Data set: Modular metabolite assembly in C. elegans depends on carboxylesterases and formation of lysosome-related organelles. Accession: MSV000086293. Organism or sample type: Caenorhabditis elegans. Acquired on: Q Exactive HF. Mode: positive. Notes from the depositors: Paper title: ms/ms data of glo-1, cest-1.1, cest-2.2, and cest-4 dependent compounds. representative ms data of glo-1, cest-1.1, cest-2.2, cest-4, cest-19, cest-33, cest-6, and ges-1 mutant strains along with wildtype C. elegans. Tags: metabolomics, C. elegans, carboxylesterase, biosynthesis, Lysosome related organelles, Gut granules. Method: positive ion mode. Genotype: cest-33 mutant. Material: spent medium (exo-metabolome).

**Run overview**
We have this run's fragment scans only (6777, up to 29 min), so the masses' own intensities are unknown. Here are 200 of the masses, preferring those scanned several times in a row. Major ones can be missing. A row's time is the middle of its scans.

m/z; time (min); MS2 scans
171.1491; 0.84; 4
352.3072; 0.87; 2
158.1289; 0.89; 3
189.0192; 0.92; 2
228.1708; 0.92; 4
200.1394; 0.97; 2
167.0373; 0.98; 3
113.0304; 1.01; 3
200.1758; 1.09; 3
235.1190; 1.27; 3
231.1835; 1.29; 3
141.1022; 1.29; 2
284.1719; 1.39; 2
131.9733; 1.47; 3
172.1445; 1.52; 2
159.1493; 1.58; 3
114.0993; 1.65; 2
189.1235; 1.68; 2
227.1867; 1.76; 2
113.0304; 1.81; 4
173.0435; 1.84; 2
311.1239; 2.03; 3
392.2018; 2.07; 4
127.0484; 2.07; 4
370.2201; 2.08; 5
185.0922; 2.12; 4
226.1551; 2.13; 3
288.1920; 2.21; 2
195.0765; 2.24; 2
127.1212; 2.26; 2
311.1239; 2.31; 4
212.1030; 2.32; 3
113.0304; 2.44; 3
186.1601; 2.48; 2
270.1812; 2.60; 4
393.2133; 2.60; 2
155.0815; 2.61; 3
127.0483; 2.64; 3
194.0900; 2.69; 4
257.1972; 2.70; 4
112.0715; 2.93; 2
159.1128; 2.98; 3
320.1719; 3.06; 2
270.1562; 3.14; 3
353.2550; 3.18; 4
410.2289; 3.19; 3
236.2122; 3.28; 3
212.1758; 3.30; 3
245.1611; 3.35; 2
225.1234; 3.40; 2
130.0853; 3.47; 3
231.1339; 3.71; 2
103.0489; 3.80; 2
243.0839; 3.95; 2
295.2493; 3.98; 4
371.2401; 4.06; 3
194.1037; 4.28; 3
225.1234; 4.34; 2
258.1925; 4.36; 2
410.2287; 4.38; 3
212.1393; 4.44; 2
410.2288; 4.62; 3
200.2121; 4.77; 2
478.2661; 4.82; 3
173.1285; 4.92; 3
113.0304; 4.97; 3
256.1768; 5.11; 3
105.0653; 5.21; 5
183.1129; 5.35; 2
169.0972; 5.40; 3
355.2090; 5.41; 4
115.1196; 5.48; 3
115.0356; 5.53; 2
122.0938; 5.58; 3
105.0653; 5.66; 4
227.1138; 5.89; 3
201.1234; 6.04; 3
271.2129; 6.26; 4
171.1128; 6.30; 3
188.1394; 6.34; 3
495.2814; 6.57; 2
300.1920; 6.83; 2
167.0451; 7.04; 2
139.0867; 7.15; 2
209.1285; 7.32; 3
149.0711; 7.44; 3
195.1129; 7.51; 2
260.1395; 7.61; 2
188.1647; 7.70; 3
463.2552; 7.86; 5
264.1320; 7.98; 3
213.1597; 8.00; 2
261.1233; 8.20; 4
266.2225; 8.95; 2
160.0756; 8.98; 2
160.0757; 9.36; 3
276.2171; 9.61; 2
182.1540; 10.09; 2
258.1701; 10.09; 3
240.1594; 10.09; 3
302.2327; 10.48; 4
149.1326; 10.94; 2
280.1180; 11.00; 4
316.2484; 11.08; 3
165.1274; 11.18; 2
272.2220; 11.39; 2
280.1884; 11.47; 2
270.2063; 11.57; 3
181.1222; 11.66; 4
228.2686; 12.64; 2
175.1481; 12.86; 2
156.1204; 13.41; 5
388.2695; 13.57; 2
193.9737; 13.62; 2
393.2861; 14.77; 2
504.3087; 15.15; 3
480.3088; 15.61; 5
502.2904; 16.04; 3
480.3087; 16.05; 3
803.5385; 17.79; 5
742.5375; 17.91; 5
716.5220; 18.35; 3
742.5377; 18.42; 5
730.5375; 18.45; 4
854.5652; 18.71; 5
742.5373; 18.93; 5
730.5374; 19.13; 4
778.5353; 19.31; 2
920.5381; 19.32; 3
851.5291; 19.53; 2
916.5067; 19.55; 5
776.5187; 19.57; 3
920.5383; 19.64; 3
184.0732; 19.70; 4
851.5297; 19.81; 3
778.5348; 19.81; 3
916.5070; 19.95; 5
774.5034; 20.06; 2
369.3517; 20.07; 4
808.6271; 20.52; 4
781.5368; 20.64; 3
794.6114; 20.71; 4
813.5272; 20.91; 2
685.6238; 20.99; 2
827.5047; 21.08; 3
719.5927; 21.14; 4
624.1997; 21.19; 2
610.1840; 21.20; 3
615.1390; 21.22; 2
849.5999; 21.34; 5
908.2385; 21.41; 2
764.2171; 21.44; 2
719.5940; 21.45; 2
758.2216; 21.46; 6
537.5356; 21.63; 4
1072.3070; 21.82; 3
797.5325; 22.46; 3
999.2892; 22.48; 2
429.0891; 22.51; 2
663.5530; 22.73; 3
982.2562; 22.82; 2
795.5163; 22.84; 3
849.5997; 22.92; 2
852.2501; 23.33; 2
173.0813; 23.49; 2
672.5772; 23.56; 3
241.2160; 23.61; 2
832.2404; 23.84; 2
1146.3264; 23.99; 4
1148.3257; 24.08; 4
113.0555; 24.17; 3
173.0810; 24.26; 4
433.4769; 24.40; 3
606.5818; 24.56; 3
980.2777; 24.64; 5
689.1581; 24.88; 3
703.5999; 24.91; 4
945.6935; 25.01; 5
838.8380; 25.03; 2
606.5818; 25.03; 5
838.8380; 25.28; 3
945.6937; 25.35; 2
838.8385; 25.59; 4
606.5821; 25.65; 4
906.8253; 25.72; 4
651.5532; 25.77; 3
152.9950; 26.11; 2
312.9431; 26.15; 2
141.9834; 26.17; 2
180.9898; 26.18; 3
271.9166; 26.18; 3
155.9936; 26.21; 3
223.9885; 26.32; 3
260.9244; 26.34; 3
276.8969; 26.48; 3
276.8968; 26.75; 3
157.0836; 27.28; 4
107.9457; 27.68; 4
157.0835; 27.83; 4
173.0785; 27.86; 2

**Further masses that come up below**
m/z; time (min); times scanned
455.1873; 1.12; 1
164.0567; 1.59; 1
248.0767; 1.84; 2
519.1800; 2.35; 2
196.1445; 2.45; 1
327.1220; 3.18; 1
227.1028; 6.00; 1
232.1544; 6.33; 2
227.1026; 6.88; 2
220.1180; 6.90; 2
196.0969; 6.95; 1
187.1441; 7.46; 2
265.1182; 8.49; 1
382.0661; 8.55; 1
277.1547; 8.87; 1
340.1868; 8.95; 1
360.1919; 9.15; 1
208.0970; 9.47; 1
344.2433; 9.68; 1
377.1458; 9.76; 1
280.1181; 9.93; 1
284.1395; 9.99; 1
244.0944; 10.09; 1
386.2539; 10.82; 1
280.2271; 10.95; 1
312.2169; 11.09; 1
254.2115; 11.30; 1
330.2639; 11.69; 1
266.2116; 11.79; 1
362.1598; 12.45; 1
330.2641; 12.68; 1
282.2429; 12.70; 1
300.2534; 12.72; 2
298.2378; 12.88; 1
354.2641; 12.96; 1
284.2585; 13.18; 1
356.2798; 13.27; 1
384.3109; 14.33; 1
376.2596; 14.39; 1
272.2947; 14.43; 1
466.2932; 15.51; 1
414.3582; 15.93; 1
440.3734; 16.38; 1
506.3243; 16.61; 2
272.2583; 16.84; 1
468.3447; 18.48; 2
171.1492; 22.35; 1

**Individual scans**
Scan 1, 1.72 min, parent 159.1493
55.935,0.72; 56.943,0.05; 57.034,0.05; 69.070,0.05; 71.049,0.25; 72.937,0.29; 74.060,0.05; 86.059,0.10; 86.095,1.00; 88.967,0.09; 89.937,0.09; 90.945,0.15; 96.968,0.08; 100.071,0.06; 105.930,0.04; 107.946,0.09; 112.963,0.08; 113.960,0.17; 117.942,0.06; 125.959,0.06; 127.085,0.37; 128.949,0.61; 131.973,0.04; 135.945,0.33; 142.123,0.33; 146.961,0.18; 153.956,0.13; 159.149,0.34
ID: Likely C3:0 Cadaverine, CCC(=O)NCCCCCN (C8H18N2O, [M+H]+). Some main peaks are unassigned, so the spectrum may be mixed.

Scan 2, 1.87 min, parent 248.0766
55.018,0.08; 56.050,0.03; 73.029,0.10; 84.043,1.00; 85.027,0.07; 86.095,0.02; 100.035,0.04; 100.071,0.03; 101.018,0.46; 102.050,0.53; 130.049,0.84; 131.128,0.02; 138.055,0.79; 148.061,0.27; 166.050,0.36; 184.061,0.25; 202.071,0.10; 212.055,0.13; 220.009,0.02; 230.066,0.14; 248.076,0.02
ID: [M+H]+ of C9H13NO7; best candidate, uncertain: N(2)-Succinylglutamate, O=C(O)CCC(=O)NC(CCC(=O)O)C(=O)O.
Annotated peaks: 55.018 C3H3O+ | 73.029 C3H5O2+ | 84.043 C4H6NO+ | 85.027 C4H5O2+ | 130.049 C5H8NO3+ | 138.055 C7H8NO2+ | 148.061 C5H10NO4+ | 166.050 C8H8NO3+ | 184.061 C8H10NO4+ (loss of CH2O2 + H2O) | 202.071 C8H12NO5+ (loss of CH2O2) | 212.055 C9H10NO5+ (loss of 2 H2O) | 230.066 C9H12NO6+ (loss of H2O) | 248.076 C9H14NO7+ precursor
Structure candidates for C9H13NO7 [M+H]+, most likely first: N(2)-Succinylglutamate, O=C(O)CCC(=O)NC(CCC(=O)O)C(=O)O 0.64 | something else 0.36

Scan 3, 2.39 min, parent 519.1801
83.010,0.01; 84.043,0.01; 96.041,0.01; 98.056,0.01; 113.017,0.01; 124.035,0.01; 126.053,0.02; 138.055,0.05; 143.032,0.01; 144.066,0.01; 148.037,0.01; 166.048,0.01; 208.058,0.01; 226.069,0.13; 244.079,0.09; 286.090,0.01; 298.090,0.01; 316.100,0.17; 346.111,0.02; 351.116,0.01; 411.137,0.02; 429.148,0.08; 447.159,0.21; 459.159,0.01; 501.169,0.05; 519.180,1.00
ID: Likely (NAG)(NAM)-None, CC(=O)NC1C(OC2C(CO)OC(O)C(NC(C)=O)C2OC(C)C(=O)O)OC(CO)C(O)C1O (C19H32N2O13, [M+Na]+).
Annotated peaks: 96.041 C3H7NNaO+ | 138.055 C7H8NO2+ | 148.037 C6H7NNaO2+ | 208.058 C8H11NNaO4+ | 226.069 C8H13NNaO5+ | 244.079 C8H15NNaO6+ | 346.111 C12H21NNaO9+ | 411.137 C18H23N2O9+ | 429.148 C18H25N2O10+ | 447.159 C18H27N2O11+ | 519.180 C19H32N2NaO13+ precursor
Structure candidates for C19H32N2O13 [M+Na]+, most likely first: (NAG)(NAM)-None, CC(=O)NC1C(OC2C(CO)OC(O)C(NC(C)=O)C2OC(C)C(=O)O)OC(CO)C(O)C1O 0.75 | CC(=O)NC(C=O)C(OC(C)C(=O)O)C(OC1OC(CO)C(O)C(O)C1NC(C)=O)C(O)CO 0.10 | beta-MurNAc-(1->4)-GlcpNAc, CC(=O)NC1C(O)OC(CO)C(OC2OC(CO)C(O)C(OC(C)C(=O)O)C2NC(C)=O)C1O 0.03 | something else 0.12

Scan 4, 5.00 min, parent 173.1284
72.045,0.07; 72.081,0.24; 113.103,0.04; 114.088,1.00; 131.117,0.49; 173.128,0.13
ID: Neutral formula C8H16N2O2 ([M+H]+); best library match N-(4-acetamidobutyl)acetamide, SMILES CC(=O)NCCCCNC(C)=O.
Annotated peaks: 72.045 C3H6NO+ | 72.081 C4H10N+ | 131.117 C6H15N2O+ (loss of C2H2O) | 173.128 C8H17N2O2+ precursor

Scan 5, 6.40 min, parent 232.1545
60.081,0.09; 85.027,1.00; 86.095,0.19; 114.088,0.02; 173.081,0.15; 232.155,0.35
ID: CAR 4:0, C11H21NO4, [M+H]+; acylcarnitine by its class-specific fragments.
Annotated peaks: 60.081 C3H10N+ | 85.027 C4H5O2+ | 86.095 C5H12N+ | 173.081 C8H13O4+ (loss of C3H9N) | 232.155 C11H22NO4+ precursor

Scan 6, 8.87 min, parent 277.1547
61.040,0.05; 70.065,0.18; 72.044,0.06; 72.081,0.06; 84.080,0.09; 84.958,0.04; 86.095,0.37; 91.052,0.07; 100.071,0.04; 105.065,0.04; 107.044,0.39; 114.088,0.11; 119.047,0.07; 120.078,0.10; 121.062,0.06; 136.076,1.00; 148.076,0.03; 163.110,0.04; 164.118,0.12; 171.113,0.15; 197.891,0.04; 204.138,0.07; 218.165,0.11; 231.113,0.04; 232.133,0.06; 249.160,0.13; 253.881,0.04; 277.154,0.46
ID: Cyclo(Tyr-Leu), CC(C)CC1NC(=O)C(Cc2ccc(O)cc2)NC1=O or a close isomer (C15H20N2O3, [M+H]+).
Annotated peaks: 70.065 C4H8N+ | 72.044 C3H6NO+ | 72.081 C4H10N+ | 84.080 C5H10N+ | 86.095 C5H12N+ | 107.044 C2H7N2O3+ | 136.076 C8H10NO+ | 164.118 C11H16O+• | 171.113 C8H15N2O2+ | 204.138 C13H18NO+ (loss of C2H3NO2) | 231.113 C13H15N2O2+ (loss of C2H6O) | 232.133 C14H18NO2+ (loss of CH3NO) | 249.160 C14H21N2O2+ (loss of CO) | 277.154 C15H21N2O3+ precursor
Structure candidates for C15H20N2O3 [M+H]+, most likely first: Cyclo(Tyr-Leu), CC(C)CC1NC(=O)C(Cc2ccc(O)cc2)NC1=O 0.45 | something else 0.55

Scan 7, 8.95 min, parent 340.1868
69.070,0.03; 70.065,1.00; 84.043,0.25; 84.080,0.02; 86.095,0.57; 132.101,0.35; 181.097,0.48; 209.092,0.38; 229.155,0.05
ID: [M+H]+ of C16H25N3O5; a weak lead is CCC(C)C(NC(=O)C1CCC(=O)N1)C(=O)N1CCCC1C(=O)O or something close to it.
Annotated peaks: 70.065 C4H8N+ | 84.043 C4H6NO+ | 86.095 C5H12N+ | 132.101 C6H14NO2+ | 181.097 C9H13N2O2+ | 209.092 C10H13N2O3+ | 229.155 C11H21N2O3+
Structure candidates for C16H25N3O5 [M+H]+, most likely first: CCC(C)C(NC(=O)C1CCC(=O)N1)C(=O)N1CCCC1C(=O)O 0.06 | CC(C)CC(NC(=O)C1CCCN1C(=O)C1CCC(=O)N1)C(=O)O (in silico) 0.03 | CCC(C)C(NC(=O)C1CCCN1C(=O)C1CCC(=O)N1)C(=O)O (in silico) 0.03 | something else 0.88

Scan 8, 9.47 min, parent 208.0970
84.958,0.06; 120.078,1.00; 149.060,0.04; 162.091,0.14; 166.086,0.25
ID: C11H13NO3, seen as [M+H]+; assigned to N-acetylphenylalanine, CC(=O)NC(Cc1ccccc1)C(=O)O.

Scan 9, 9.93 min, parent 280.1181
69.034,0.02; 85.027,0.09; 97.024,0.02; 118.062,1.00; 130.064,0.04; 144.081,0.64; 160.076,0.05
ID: [M+H]+ of C14H17NO5; best candidate, uncertain: iglu#1, OCC1OC(n2ccc3ccccc32)C(O)C(O)C1O.
Annotated peaks: 85.027 C4H5O2+ | 144.081 C10H10N+ | 160.076 C10H10NO+
Structure candidates for C14H17NO5 [M+H]+, most likely first: iglu#1, OCC1OC(n2ccc3ccccc32)C(O)C(O)C1O 0.51 | something else 0.49

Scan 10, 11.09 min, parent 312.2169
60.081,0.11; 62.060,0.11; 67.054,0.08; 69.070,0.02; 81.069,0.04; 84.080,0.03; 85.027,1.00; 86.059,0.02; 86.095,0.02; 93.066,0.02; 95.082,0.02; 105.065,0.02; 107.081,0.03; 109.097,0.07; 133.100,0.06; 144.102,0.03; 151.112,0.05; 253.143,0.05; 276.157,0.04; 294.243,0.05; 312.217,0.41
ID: Fragments are those of a acylcarnitine. Mass fits CAR 10:2, C17H29NO4, as [M+H]+.
Annotated peaks: 60.081 C3H10N+ | 62.060 C2H8NO+ | 67.054 C5H7+ | 81.069 C6H9+ | 85.027 C4H5O2+ | 133.100 C10H13+ | 151.112 C10H15O+ | 253.143 C14H21O4+ (loss of C3H9N) | 312.217 C17H30NO4+ precursor

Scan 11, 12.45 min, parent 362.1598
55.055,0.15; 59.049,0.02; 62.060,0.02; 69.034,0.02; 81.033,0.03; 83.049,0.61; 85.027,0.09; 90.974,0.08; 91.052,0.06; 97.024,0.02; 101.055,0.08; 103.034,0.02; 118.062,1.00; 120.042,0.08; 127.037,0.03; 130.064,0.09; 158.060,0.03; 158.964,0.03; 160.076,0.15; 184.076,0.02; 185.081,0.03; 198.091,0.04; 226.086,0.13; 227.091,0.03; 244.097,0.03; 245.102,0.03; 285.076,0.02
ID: [M+H]+ of C19H23NO6; a weak lead is CC=C(C)C(=O)OCC1OC(n2ccc3ccccc32)C(O)C(O)C1O or something close to it.
Annotated peaks: 55.055 C4H7+ | 83.049 C5H7O+ | 85.027 C4H5O2+ | 130.064 C9H8N+ | 160.076 C10H10NO+ | 198.091 C13H12NO+ | 226.086 C14H12NO2+
Structure candidates for C19H23NO6 [M+H]+, most likely first: CC=C(C)C(=O)OCC1OC(n2ccc3ccccc32)C(O)C(O)C1O 0.38 | something else 0.62

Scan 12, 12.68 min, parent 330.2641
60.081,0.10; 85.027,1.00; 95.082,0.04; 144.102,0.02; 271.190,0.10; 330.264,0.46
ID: Level 3: CAR 11:0 | C18H35NO4 | [M+H]+. The spectrum gives chain length, not branching or attachment site.
Annotated peaks: 60.081 C3H10N+ | 85.027 C4H5O2+ | 271.190 C15H27O4+ (loss of C3H9N) | 330.264 C18H36NO4+ precursor

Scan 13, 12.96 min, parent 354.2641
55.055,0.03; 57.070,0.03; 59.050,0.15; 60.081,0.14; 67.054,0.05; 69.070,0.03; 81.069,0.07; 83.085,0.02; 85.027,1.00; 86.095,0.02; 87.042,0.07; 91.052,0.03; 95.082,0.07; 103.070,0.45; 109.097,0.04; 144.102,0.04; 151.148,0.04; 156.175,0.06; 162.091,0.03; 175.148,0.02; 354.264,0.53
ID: [M+H]+ of CAR 13:2, C20H35NO4 (rule-based lipid annotation). The chain is known only by its carbons and double bonds.
Annotated peaks: 59.050 C3H7O+ | 60.081 C3H10N+ | 67.054 C5H7+ | 81.069 C6H9+ | 85.027 C4H5O2+ | 156.175 C10H22N+ | 354.264 C20H36NO4+ precursor

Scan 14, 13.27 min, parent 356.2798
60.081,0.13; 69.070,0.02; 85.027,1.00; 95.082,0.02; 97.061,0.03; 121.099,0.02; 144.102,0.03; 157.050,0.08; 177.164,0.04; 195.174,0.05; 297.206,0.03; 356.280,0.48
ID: [M+H]+ of CAR 13:1, C20H37NO4 (rule-based lipid annotation).
Annotated peaks: 60.081 C3H10N+ | 85.027 C4H5O2+ | 157.050 C7H9O4+ | 177.164 C13H21+ | 195.174 C13H23O+ | 356.280 C20H38NO4+ precursor

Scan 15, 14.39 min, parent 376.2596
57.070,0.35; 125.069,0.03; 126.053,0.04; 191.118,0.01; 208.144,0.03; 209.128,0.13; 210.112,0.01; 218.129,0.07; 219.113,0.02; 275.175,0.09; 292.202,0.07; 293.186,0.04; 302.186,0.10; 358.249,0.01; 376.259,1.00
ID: Likely CC(C)(C)C(=O)Nc1cc(NC(=O)C(C)(C)C)cc(NC(=O)C(C)(C)C)c1 (C21H33N3O3, [M+H]+). Class: Benzene and substituted derivatives.
Annotated peaks: 57.070 C4H9+ (piece *C(C)(C)C) | 208.144 C11H18N3O+ | 209.128 C11H17N2O2+ | 218.129 C12H16N3O+ | 219.113 C12H15N2O2+ | 275.175 C16H23N2O2+ (piece *c1cc(NC(=O)C(C)(C)C)cc(NC(=O)C(C)(C)C)c1) | 292.202 C16H26N3O2+ (piece *Nc1cc(NC(=O)C(C)(C)C)cc(NC(=O)C(C)(C)C)c1) | 293.186 C16H25N2O3+ (loss of C5H9N) | 302.186 C19H26O3+• | 376.259 C21H34N3O3+ precursor
Structure candidates for C21H33N3O3 [M+H]+, most likely first: CC(C)(C)C(=O)Nc1cc(NC(=O)C(C)(C)C)cc(NC(=O)C(C)(C)C)c1 0.75 | something else 0.25

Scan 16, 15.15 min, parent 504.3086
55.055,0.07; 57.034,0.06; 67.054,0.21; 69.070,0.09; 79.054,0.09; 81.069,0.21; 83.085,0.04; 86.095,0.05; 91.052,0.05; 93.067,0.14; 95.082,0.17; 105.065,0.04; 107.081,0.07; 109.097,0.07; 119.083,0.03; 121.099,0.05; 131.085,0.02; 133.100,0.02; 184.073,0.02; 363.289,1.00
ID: LPE 20:3, C25H46NO7P, [M+H]+; lysophosphatidylethanolamine by its class-specific fragments.
Annotated peaks: 55.055 C4H7+ | 57.034 C3H5O+ | 67.054 C5H7+ | 69.070 C5H9+ | 79.054 C6H7+ | 81.069 C6H9+

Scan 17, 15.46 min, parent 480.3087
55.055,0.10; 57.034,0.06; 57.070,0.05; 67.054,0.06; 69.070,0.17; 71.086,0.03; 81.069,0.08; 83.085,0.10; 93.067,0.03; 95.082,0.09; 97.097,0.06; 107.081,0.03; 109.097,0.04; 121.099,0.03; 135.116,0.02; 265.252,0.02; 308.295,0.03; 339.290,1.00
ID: LPE 18:1, C23H46NO7P, [M+H]+; lysophosphatidylethanolamine by its class-specific fragments. The chain is known only by its carbons and double bonds.
Annotated peaks: 55.055 C4H7+ | 57.034 C3H5O+ | 57.070 C4H9+ | 67.054 C5H7+ | 69.070 C5H9+ | 81.069 C6H9+ | 83.085 C6H11+

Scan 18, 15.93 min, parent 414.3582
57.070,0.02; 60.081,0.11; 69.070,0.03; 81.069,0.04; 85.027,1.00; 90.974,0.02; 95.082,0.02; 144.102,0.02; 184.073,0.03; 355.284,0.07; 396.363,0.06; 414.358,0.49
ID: [M+H]+ of CAR 17:0, C24H47NO4 (rule-based lipid annotation).
Annotated peaks: 60.081 C3H10N+ | 81.069 C6H9+ | 85.027 C4H5O2+ | 414.358 C24H48NO4+ precursor

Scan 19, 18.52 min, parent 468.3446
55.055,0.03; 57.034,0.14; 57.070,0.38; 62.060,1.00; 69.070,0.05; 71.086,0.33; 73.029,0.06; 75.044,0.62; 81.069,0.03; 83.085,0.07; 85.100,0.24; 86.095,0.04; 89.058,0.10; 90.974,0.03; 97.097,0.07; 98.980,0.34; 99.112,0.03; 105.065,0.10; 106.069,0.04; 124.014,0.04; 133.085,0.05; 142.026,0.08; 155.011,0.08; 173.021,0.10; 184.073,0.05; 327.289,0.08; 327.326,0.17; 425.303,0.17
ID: A weak lead: LPE O-18:0, C23H50NO6P, [M+H]+.
Annotated peaks: 57.034 C3H5O+ | 57.070 C4H9+ | 62.060 C2H8NO+ | 69.070 C5H9+ | 71.086 C5H11+ | 73.029 C3H5O2+ | 75.044 C3H7O2+ | 83.085 C6H11+ | 85.100 C6H13+ | 142.026 C2H9NO4P+ | 155.011 C3H8O5P+ | 173.021 C3H10O6P+ | 184.073 C5H15NO4P+

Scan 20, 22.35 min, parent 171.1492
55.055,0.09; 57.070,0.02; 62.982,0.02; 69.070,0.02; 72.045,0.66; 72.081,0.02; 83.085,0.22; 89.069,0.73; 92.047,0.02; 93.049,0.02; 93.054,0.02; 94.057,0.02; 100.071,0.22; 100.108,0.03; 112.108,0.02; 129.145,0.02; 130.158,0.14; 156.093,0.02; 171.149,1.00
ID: [M+H]+ of C9H18N2O; best candidate, uncertain: 3-Cyclohexyl-1,1-dimethylurea, CN(C)C(=O)NC1CCCCC1.

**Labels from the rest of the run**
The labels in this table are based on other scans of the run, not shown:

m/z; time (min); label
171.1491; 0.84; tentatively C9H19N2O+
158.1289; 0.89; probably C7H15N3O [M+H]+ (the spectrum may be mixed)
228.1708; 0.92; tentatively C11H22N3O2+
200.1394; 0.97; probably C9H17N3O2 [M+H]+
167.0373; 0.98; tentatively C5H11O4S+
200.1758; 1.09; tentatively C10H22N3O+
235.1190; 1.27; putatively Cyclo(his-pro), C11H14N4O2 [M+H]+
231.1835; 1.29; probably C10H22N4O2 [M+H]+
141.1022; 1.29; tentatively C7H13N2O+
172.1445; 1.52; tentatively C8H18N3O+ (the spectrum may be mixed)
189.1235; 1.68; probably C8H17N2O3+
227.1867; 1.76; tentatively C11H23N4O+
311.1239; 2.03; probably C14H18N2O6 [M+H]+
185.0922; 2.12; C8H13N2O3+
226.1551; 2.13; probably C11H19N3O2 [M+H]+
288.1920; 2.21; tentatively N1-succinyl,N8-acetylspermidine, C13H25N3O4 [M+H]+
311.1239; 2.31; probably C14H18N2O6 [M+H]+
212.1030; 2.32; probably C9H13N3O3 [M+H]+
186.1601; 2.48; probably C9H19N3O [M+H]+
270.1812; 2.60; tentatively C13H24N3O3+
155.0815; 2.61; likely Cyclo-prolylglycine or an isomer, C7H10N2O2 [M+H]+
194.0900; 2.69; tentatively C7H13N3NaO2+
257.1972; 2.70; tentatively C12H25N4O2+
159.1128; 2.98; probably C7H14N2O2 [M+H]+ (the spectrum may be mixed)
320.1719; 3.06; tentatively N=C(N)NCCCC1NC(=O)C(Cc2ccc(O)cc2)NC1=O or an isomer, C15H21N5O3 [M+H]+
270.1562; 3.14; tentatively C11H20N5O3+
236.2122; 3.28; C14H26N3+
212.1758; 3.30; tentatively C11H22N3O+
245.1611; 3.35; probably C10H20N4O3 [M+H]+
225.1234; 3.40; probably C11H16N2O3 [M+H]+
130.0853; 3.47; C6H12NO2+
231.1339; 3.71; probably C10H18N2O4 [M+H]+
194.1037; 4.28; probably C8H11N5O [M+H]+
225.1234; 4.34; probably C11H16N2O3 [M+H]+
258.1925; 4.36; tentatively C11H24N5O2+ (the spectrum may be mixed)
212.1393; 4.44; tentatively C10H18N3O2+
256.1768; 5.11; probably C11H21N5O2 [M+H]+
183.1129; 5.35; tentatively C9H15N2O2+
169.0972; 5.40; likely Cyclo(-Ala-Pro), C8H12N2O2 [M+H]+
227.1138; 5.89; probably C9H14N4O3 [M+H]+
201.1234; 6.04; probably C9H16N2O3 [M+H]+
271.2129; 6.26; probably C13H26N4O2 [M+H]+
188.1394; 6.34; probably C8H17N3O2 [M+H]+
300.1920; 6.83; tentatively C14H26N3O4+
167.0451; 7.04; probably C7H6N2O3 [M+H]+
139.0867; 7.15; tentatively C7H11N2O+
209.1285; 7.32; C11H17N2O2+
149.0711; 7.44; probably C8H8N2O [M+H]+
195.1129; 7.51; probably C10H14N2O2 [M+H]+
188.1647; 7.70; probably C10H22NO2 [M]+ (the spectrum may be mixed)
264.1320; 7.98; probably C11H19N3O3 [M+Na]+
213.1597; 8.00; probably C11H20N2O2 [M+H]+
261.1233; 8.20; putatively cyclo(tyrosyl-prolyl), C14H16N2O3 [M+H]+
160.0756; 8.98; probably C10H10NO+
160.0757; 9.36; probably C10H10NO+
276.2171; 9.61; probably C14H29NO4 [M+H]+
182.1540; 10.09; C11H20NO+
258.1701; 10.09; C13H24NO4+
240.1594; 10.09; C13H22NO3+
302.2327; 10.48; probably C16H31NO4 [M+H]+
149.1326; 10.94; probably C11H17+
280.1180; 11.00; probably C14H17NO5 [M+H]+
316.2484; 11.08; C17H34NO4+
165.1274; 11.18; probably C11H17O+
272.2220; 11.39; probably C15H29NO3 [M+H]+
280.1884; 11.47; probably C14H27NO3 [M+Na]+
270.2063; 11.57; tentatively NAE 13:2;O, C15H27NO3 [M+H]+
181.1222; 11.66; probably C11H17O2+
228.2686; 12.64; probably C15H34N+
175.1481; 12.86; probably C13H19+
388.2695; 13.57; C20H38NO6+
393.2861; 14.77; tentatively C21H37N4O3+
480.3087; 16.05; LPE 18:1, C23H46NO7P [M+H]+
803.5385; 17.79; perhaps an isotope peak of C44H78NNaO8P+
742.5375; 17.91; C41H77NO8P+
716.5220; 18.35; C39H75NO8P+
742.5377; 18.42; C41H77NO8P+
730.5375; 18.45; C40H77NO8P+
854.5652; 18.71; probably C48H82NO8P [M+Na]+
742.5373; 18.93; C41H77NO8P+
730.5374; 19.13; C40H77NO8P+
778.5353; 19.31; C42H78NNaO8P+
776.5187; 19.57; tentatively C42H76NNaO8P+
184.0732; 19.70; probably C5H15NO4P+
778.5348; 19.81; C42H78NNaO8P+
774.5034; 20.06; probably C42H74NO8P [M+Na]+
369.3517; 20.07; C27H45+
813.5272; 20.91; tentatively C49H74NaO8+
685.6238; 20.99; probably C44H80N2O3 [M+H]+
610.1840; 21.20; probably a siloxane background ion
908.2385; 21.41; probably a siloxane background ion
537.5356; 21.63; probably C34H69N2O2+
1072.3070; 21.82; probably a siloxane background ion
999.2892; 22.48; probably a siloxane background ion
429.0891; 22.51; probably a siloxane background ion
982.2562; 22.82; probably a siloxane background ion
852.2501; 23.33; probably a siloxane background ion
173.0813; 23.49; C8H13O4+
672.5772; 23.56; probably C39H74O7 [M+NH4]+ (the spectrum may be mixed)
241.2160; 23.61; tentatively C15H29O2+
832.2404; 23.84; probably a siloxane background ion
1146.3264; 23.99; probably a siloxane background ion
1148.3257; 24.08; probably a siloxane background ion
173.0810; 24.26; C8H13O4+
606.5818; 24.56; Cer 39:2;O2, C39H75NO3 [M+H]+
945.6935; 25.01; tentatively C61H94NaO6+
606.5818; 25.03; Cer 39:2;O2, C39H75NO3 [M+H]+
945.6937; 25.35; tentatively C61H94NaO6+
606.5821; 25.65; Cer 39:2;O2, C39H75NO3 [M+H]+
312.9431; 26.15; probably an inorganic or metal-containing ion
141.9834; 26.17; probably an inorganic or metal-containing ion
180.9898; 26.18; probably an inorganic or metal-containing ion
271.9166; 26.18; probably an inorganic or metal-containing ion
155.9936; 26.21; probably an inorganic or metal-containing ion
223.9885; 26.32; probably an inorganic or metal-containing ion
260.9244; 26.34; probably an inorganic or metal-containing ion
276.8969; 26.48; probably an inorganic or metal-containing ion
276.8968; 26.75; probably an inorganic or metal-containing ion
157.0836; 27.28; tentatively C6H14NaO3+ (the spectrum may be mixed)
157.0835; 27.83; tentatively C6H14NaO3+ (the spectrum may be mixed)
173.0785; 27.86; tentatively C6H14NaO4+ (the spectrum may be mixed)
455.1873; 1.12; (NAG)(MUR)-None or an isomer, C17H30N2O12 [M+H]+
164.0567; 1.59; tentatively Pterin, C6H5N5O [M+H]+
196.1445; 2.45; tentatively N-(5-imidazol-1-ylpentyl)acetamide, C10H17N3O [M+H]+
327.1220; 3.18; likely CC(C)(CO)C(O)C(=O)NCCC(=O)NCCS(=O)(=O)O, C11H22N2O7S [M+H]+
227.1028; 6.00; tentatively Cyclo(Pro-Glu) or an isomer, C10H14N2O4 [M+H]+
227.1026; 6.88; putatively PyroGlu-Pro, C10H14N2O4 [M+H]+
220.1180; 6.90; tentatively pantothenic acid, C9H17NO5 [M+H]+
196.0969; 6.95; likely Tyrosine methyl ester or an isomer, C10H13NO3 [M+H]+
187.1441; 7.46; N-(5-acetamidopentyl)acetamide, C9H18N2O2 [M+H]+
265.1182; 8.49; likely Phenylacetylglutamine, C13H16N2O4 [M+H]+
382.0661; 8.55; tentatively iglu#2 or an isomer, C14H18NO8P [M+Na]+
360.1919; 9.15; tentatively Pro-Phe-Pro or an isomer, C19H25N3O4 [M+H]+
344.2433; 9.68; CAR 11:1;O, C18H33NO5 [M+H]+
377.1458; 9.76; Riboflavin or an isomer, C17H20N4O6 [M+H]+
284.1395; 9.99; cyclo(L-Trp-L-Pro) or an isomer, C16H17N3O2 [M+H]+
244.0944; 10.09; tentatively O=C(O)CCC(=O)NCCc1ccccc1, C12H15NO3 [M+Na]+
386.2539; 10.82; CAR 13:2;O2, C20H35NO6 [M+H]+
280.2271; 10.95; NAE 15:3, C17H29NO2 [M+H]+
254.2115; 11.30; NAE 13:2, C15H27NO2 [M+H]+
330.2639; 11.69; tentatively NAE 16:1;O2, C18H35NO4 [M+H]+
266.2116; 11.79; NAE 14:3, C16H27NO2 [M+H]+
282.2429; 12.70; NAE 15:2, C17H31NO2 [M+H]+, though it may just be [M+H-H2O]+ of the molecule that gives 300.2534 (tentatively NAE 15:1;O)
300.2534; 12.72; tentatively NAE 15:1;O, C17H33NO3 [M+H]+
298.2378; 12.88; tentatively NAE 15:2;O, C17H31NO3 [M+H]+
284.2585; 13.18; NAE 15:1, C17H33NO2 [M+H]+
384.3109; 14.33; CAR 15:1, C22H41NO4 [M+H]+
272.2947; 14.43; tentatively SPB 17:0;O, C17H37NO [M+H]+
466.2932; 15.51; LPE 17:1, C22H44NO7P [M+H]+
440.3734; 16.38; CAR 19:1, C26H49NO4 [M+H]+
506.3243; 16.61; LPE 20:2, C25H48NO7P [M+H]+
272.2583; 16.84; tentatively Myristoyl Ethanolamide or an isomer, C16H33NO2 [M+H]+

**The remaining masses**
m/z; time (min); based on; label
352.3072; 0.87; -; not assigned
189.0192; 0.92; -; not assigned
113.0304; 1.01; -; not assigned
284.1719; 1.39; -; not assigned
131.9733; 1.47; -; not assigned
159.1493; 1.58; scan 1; likely C3:0 Cadaverine, C8H18N2O [M+H]+ (the spectrum may be mixed)
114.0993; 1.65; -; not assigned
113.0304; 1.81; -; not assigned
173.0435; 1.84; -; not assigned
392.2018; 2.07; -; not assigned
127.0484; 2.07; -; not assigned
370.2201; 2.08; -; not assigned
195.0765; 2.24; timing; probably [M+H-NH3]+ of the molecule that gives 212.1030 (C9H13N3O3)
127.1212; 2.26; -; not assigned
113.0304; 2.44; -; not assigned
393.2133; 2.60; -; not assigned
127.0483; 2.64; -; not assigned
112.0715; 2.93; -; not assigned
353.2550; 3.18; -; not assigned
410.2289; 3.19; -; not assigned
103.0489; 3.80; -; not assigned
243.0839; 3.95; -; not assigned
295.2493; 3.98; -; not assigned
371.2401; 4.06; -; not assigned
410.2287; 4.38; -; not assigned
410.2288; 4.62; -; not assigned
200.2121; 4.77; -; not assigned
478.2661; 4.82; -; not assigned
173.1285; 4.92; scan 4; putatively N-(4-acetamidobutyl)acetamide, C8H16N2O2 [M+H]+
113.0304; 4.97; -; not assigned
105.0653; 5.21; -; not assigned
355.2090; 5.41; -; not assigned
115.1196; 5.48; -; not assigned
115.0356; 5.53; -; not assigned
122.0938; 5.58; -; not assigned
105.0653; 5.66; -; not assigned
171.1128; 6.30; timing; probably [M+H-NH3]+ of the molecule that gives 188.1394 (C8H17N3O2)
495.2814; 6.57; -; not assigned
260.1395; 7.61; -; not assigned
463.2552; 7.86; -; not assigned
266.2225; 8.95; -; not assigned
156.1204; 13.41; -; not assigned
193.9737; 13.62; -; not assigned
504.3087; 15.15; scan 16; LPE 20:3, C25H46NO7P [M+H]+
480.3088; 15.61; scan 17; LPE 18:1, C23H46NO7P [M+H]+
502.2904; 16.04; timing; probably [M+Na]+ of the molecule that gives 480.3087 (LPE 18:1)
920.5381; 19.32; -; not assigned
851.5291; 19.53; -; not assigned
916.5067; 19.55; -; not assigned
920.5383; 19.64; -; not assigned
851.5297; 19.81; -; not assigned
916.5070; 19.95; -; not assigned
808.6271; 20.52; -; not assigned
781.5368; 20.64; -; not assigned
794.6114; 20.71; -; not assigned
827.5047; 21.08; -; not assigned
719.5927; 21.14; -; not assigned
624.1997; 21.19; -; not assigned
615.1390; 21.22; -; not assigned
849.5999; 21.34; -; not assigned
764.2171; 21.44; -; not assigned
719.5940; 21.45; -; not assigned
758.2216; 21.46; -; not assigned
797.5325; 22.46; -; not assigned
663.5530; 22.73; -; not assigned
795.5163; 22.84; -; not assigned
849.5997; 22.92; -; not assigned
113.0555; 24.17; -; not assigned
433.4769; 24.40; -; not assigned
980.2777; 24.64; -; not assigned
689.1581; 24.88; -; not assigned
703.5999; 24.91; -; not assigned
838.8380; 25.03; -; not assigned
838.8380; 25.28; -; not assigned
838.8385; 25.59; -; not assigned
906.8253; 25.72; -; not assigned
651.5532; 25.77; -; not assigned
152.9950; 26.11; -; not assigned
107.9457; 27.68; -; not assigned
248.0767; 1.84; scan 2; tentatively N(2)-Succinylglutamate, C9H13NO7 [M+H]+
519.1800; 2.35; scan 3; likely (NAG)(NAM)-None, C19H32N2O13 [M+Na]+
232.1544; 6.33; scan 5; CAR 4:0, C11H21NO4 [M+H]+
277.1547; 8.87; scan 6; Cyclo(Tyr-Leu) or an isomer, C15H20N2O3 [M+H]+
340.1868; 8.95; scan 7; tentatively CCC(C)C(NC(=O)C1CCC(=O)N1)C(=O)N1CCCC1C(=O)O or an isomer, C16H25N3O5 [M+H]+
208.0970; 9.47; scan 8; likely N-acetylphenylalanine, C11H13NO3 [M+H]+
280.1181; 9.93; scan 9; tentatively iglu#1, C14H17NO5 [M+H]+
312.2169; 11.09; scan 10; CAR 10:2, C17H29NO4 [M+H]+
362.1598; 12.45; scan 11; tentatively CC=C(C)C(=O)OCC1OC(n2ccc3ccccc32)C(O)C(O)C1O or an isomer, C19H23NO6 [M+H]+
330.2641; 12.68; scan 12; CAR 11:0, C18H35NO4 [M+H]+
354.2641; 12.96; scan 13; CAR 13:2, C20H35NO4 [M+H]+
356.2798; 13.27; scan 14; CAR 13:1, C20H37NO4 [M+H]+
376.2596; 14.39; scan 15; likely CC(C)(C)C(=O)Nc1cc(NC(=O)C(C)(C)C)cc(NC(=O)C(C)(C)C)c1, C21H33N3O3 [M+H]+, usually a lab contaminant
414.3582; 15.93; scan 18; CAR 17:0, C24H47NO4 [M+H]+
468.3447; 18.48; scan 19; tentatively LPE O-18:0, C23H50NO6P [M+H]+
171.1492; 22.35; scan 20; tentatively 3-Cyclohexyl-1,1-dimethylurea, C9H18N2O [M+H]+

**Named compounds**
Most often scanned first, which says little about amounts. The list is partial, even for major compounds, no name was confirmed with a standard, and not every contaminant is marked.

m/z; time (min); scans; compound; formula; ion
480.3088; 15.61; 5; LPE 18:1; C23H46NO7P; [M+H]+
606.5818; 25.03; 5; Cer 39:2;O2; C39H75NO3; [M+H]+
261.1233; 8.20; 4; putatively cyclo(tyrosyl-prolyl); C14H16N2O3; [M+H]+
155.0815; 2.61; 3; likely Cyclo-prolylglycine or an isomer; C7H10N2O2; [M+H]+
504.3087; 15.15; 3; LPE 20:3; C25H46NO7P; [M+H]+
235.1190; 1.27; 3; putatively Cyclo(his-pro); C11H14N4O2; [M+H]+
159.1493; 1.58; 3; likely C3:0 Cadaverine (the spectrum may be mixed); C8H18N2O; [M+H]+
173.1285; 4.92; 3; putatively N-(4-acetamidobutyl)acetamide; C8H16N2O2; [M+H]+
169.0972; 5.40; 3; likely Cyclo(-Ala-Pro); C8H12N2O2; [M+H]+
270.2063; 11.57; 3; tentatively NAE 13:2;O; C15H27NO3; [M+H]+
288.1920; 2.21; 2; tentatively N1-succinyl,N8-acetylspermidine; C13H25N3O4; [M+H]+
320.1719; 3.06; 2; tentatively N=C(N)NCCCC1NC(=O)C(Cc2ccc(O)cc2)NC1=O or an isomer; C15H21N5O3; [M+H]+
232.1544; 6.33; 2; CAR 4:0; C11H21NO4; [M+H]+
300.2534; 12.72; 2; tentatively NAE 15:1;O; C17H33NO3; [M+H]+
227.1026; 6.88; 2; putatively PyroGlu-Pro; C10H14N2O4; [M+H]+
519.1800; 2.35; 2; likely (NAG)(NAM)-None; C19H32N2O13; [M+Na]+
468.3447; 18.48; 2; tentatively LPE O-18:0; C23H50NO6P; [M+H]+
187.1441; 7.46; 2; N-(5-acetamidopentyl)acetamide; C9H18N2O2; [M+H]+
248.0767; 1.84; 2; tentatively N(2)-Succinylglutamate; C9H13NO7; [M+H]+
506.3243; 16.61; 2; LPE 20:2; C25H48NO7P; [M+H]+
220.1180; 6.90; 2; tentatively pantothenic acid; C9H17NO5; [M+H]+
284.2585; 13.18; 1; NAE 15:1; C17H33NO2; [M+H]+
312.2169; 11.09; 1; CAR 10:2; C17H29NO4; [M+H]+
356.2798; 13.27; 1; CAR 13:1; C20H37NO4; [M+H]+
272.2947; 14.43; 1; tentatively SPB 17:0;O; C17H37NO; [M+H]+
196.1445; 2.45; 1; tentatively N-(5-imidazol-1-ylpentyl)acetamide; C10H17N3O; [M+H]+
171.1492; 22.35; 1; tentatively 3-Cyclohexyl-1,1-dimethylurea; C9H18N2O; [M+H]+
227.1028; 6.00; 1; tentatively Cyclo(Pro-Glu) or an isomer; C10H14N2O4; [M+H]+
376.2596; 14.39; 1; likely CC(C)(C)C(=O)Nc1cc(NC(=O)C(C)(C)C)cc(NC(=O)C(C)(C)C)c1, usually a lab contaminant; C21H33N3O3; [M+H]+
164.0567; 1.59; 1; tentatively Pterin; C6H5N5O; [M+H]+
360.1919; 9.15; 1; tentatively Pro-Phe-Pro or an isomer; C19H25N3O4; [M+H]+
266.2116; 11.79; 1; NAE 14:3; C16H27NO2; [M+H]+
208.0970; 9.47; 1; likely N-acetylphenylalanine; C11H13NO3; [M+H]+
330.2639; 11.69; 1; tentatively NAE 16:1;O2; C18H35NO4; [M+H]+
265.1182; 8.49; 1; likely Phenylacetylglutamine; C13H16N2O4; [M+H]+
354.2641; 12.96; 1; CAR 13:2; C20H35NO4; [M+H]+
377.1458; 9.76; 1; Riboflavin or an isomer; C17H20N4O6; [M+H]+
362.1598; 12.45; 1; tentatively CC=C(C)C(=O)OCC1OC(n2ccc3ccccc32)C(O)C(O)C1O or an isomer; C19H23NO6; [M+H]+
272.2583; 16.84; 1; tentatively Myristoyl Ethanolamide or an isomer; C16H33NO2; [M+H]+
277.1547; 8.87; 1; Cyclo(Tyr-Leu) or an isomer; C15H20N2O3; [M+H]+
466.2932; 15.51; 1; LPE 17:1; C22H44NO7P; [M+H]+
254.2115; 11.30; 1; NAE 13:2; C15H27NO2; [M+H]+
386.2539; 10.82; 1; CAR 13:2;O2; C20H35NO6; [M+H]+
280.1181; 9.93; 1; tentatively iglu#1; C14H17NO5; [M+H]+
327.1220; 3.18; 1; likely CC(C)(CO)C(O)C(=O)NCCC(=O)NCCS(=O)(=O)O; C11H22N2O7S; [M+H]+
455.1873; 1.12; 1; (NAG)(MUR)-None or an isomer; C17H30N2O12; [M+H]+
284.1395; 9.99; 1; cyclo(L-Trp-L-Pro) or an isomer; C16H17N3O2; [M+H]+
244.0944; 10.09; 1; tentatively O=C(O)CCC(=O)NCCc1ccccc1; C12H15NO3; [M+Na]+
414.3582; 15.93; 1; CAR 17:0; C24H47NO4; [M+H]+
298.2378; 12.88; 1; tentatively NAE 15:2;O; C17H31NO3; [M+H]+
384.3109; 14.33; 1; CAR 15:1; C22H41NO4; [M+H]+
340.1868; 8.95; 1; tentatively CCC(C)C(NC(=O)C1CCC(=O)N1)C(=O)N1CCCC1C(=O)O or an isomer; C16H25N3O5; [M+H]+
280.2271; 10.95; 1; NAE 15:3; C17H29NO2; [M+H]+
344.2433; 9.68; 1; CAR 11:1;O; C18H33NO5; [M+H]+
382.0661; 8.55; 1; tentatively iglu#2 or an isomer; C14H18NO8P; [M+Na]+
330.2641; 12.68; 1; CAR 11:0; C18H35NO4; [M+H]+
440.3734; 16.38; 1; CAR 19:1; C26H49NO4; [M+H]+
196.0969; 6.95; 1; likely Tyrosine methyl ester or an isomer; C10H13NO3; [M+H]+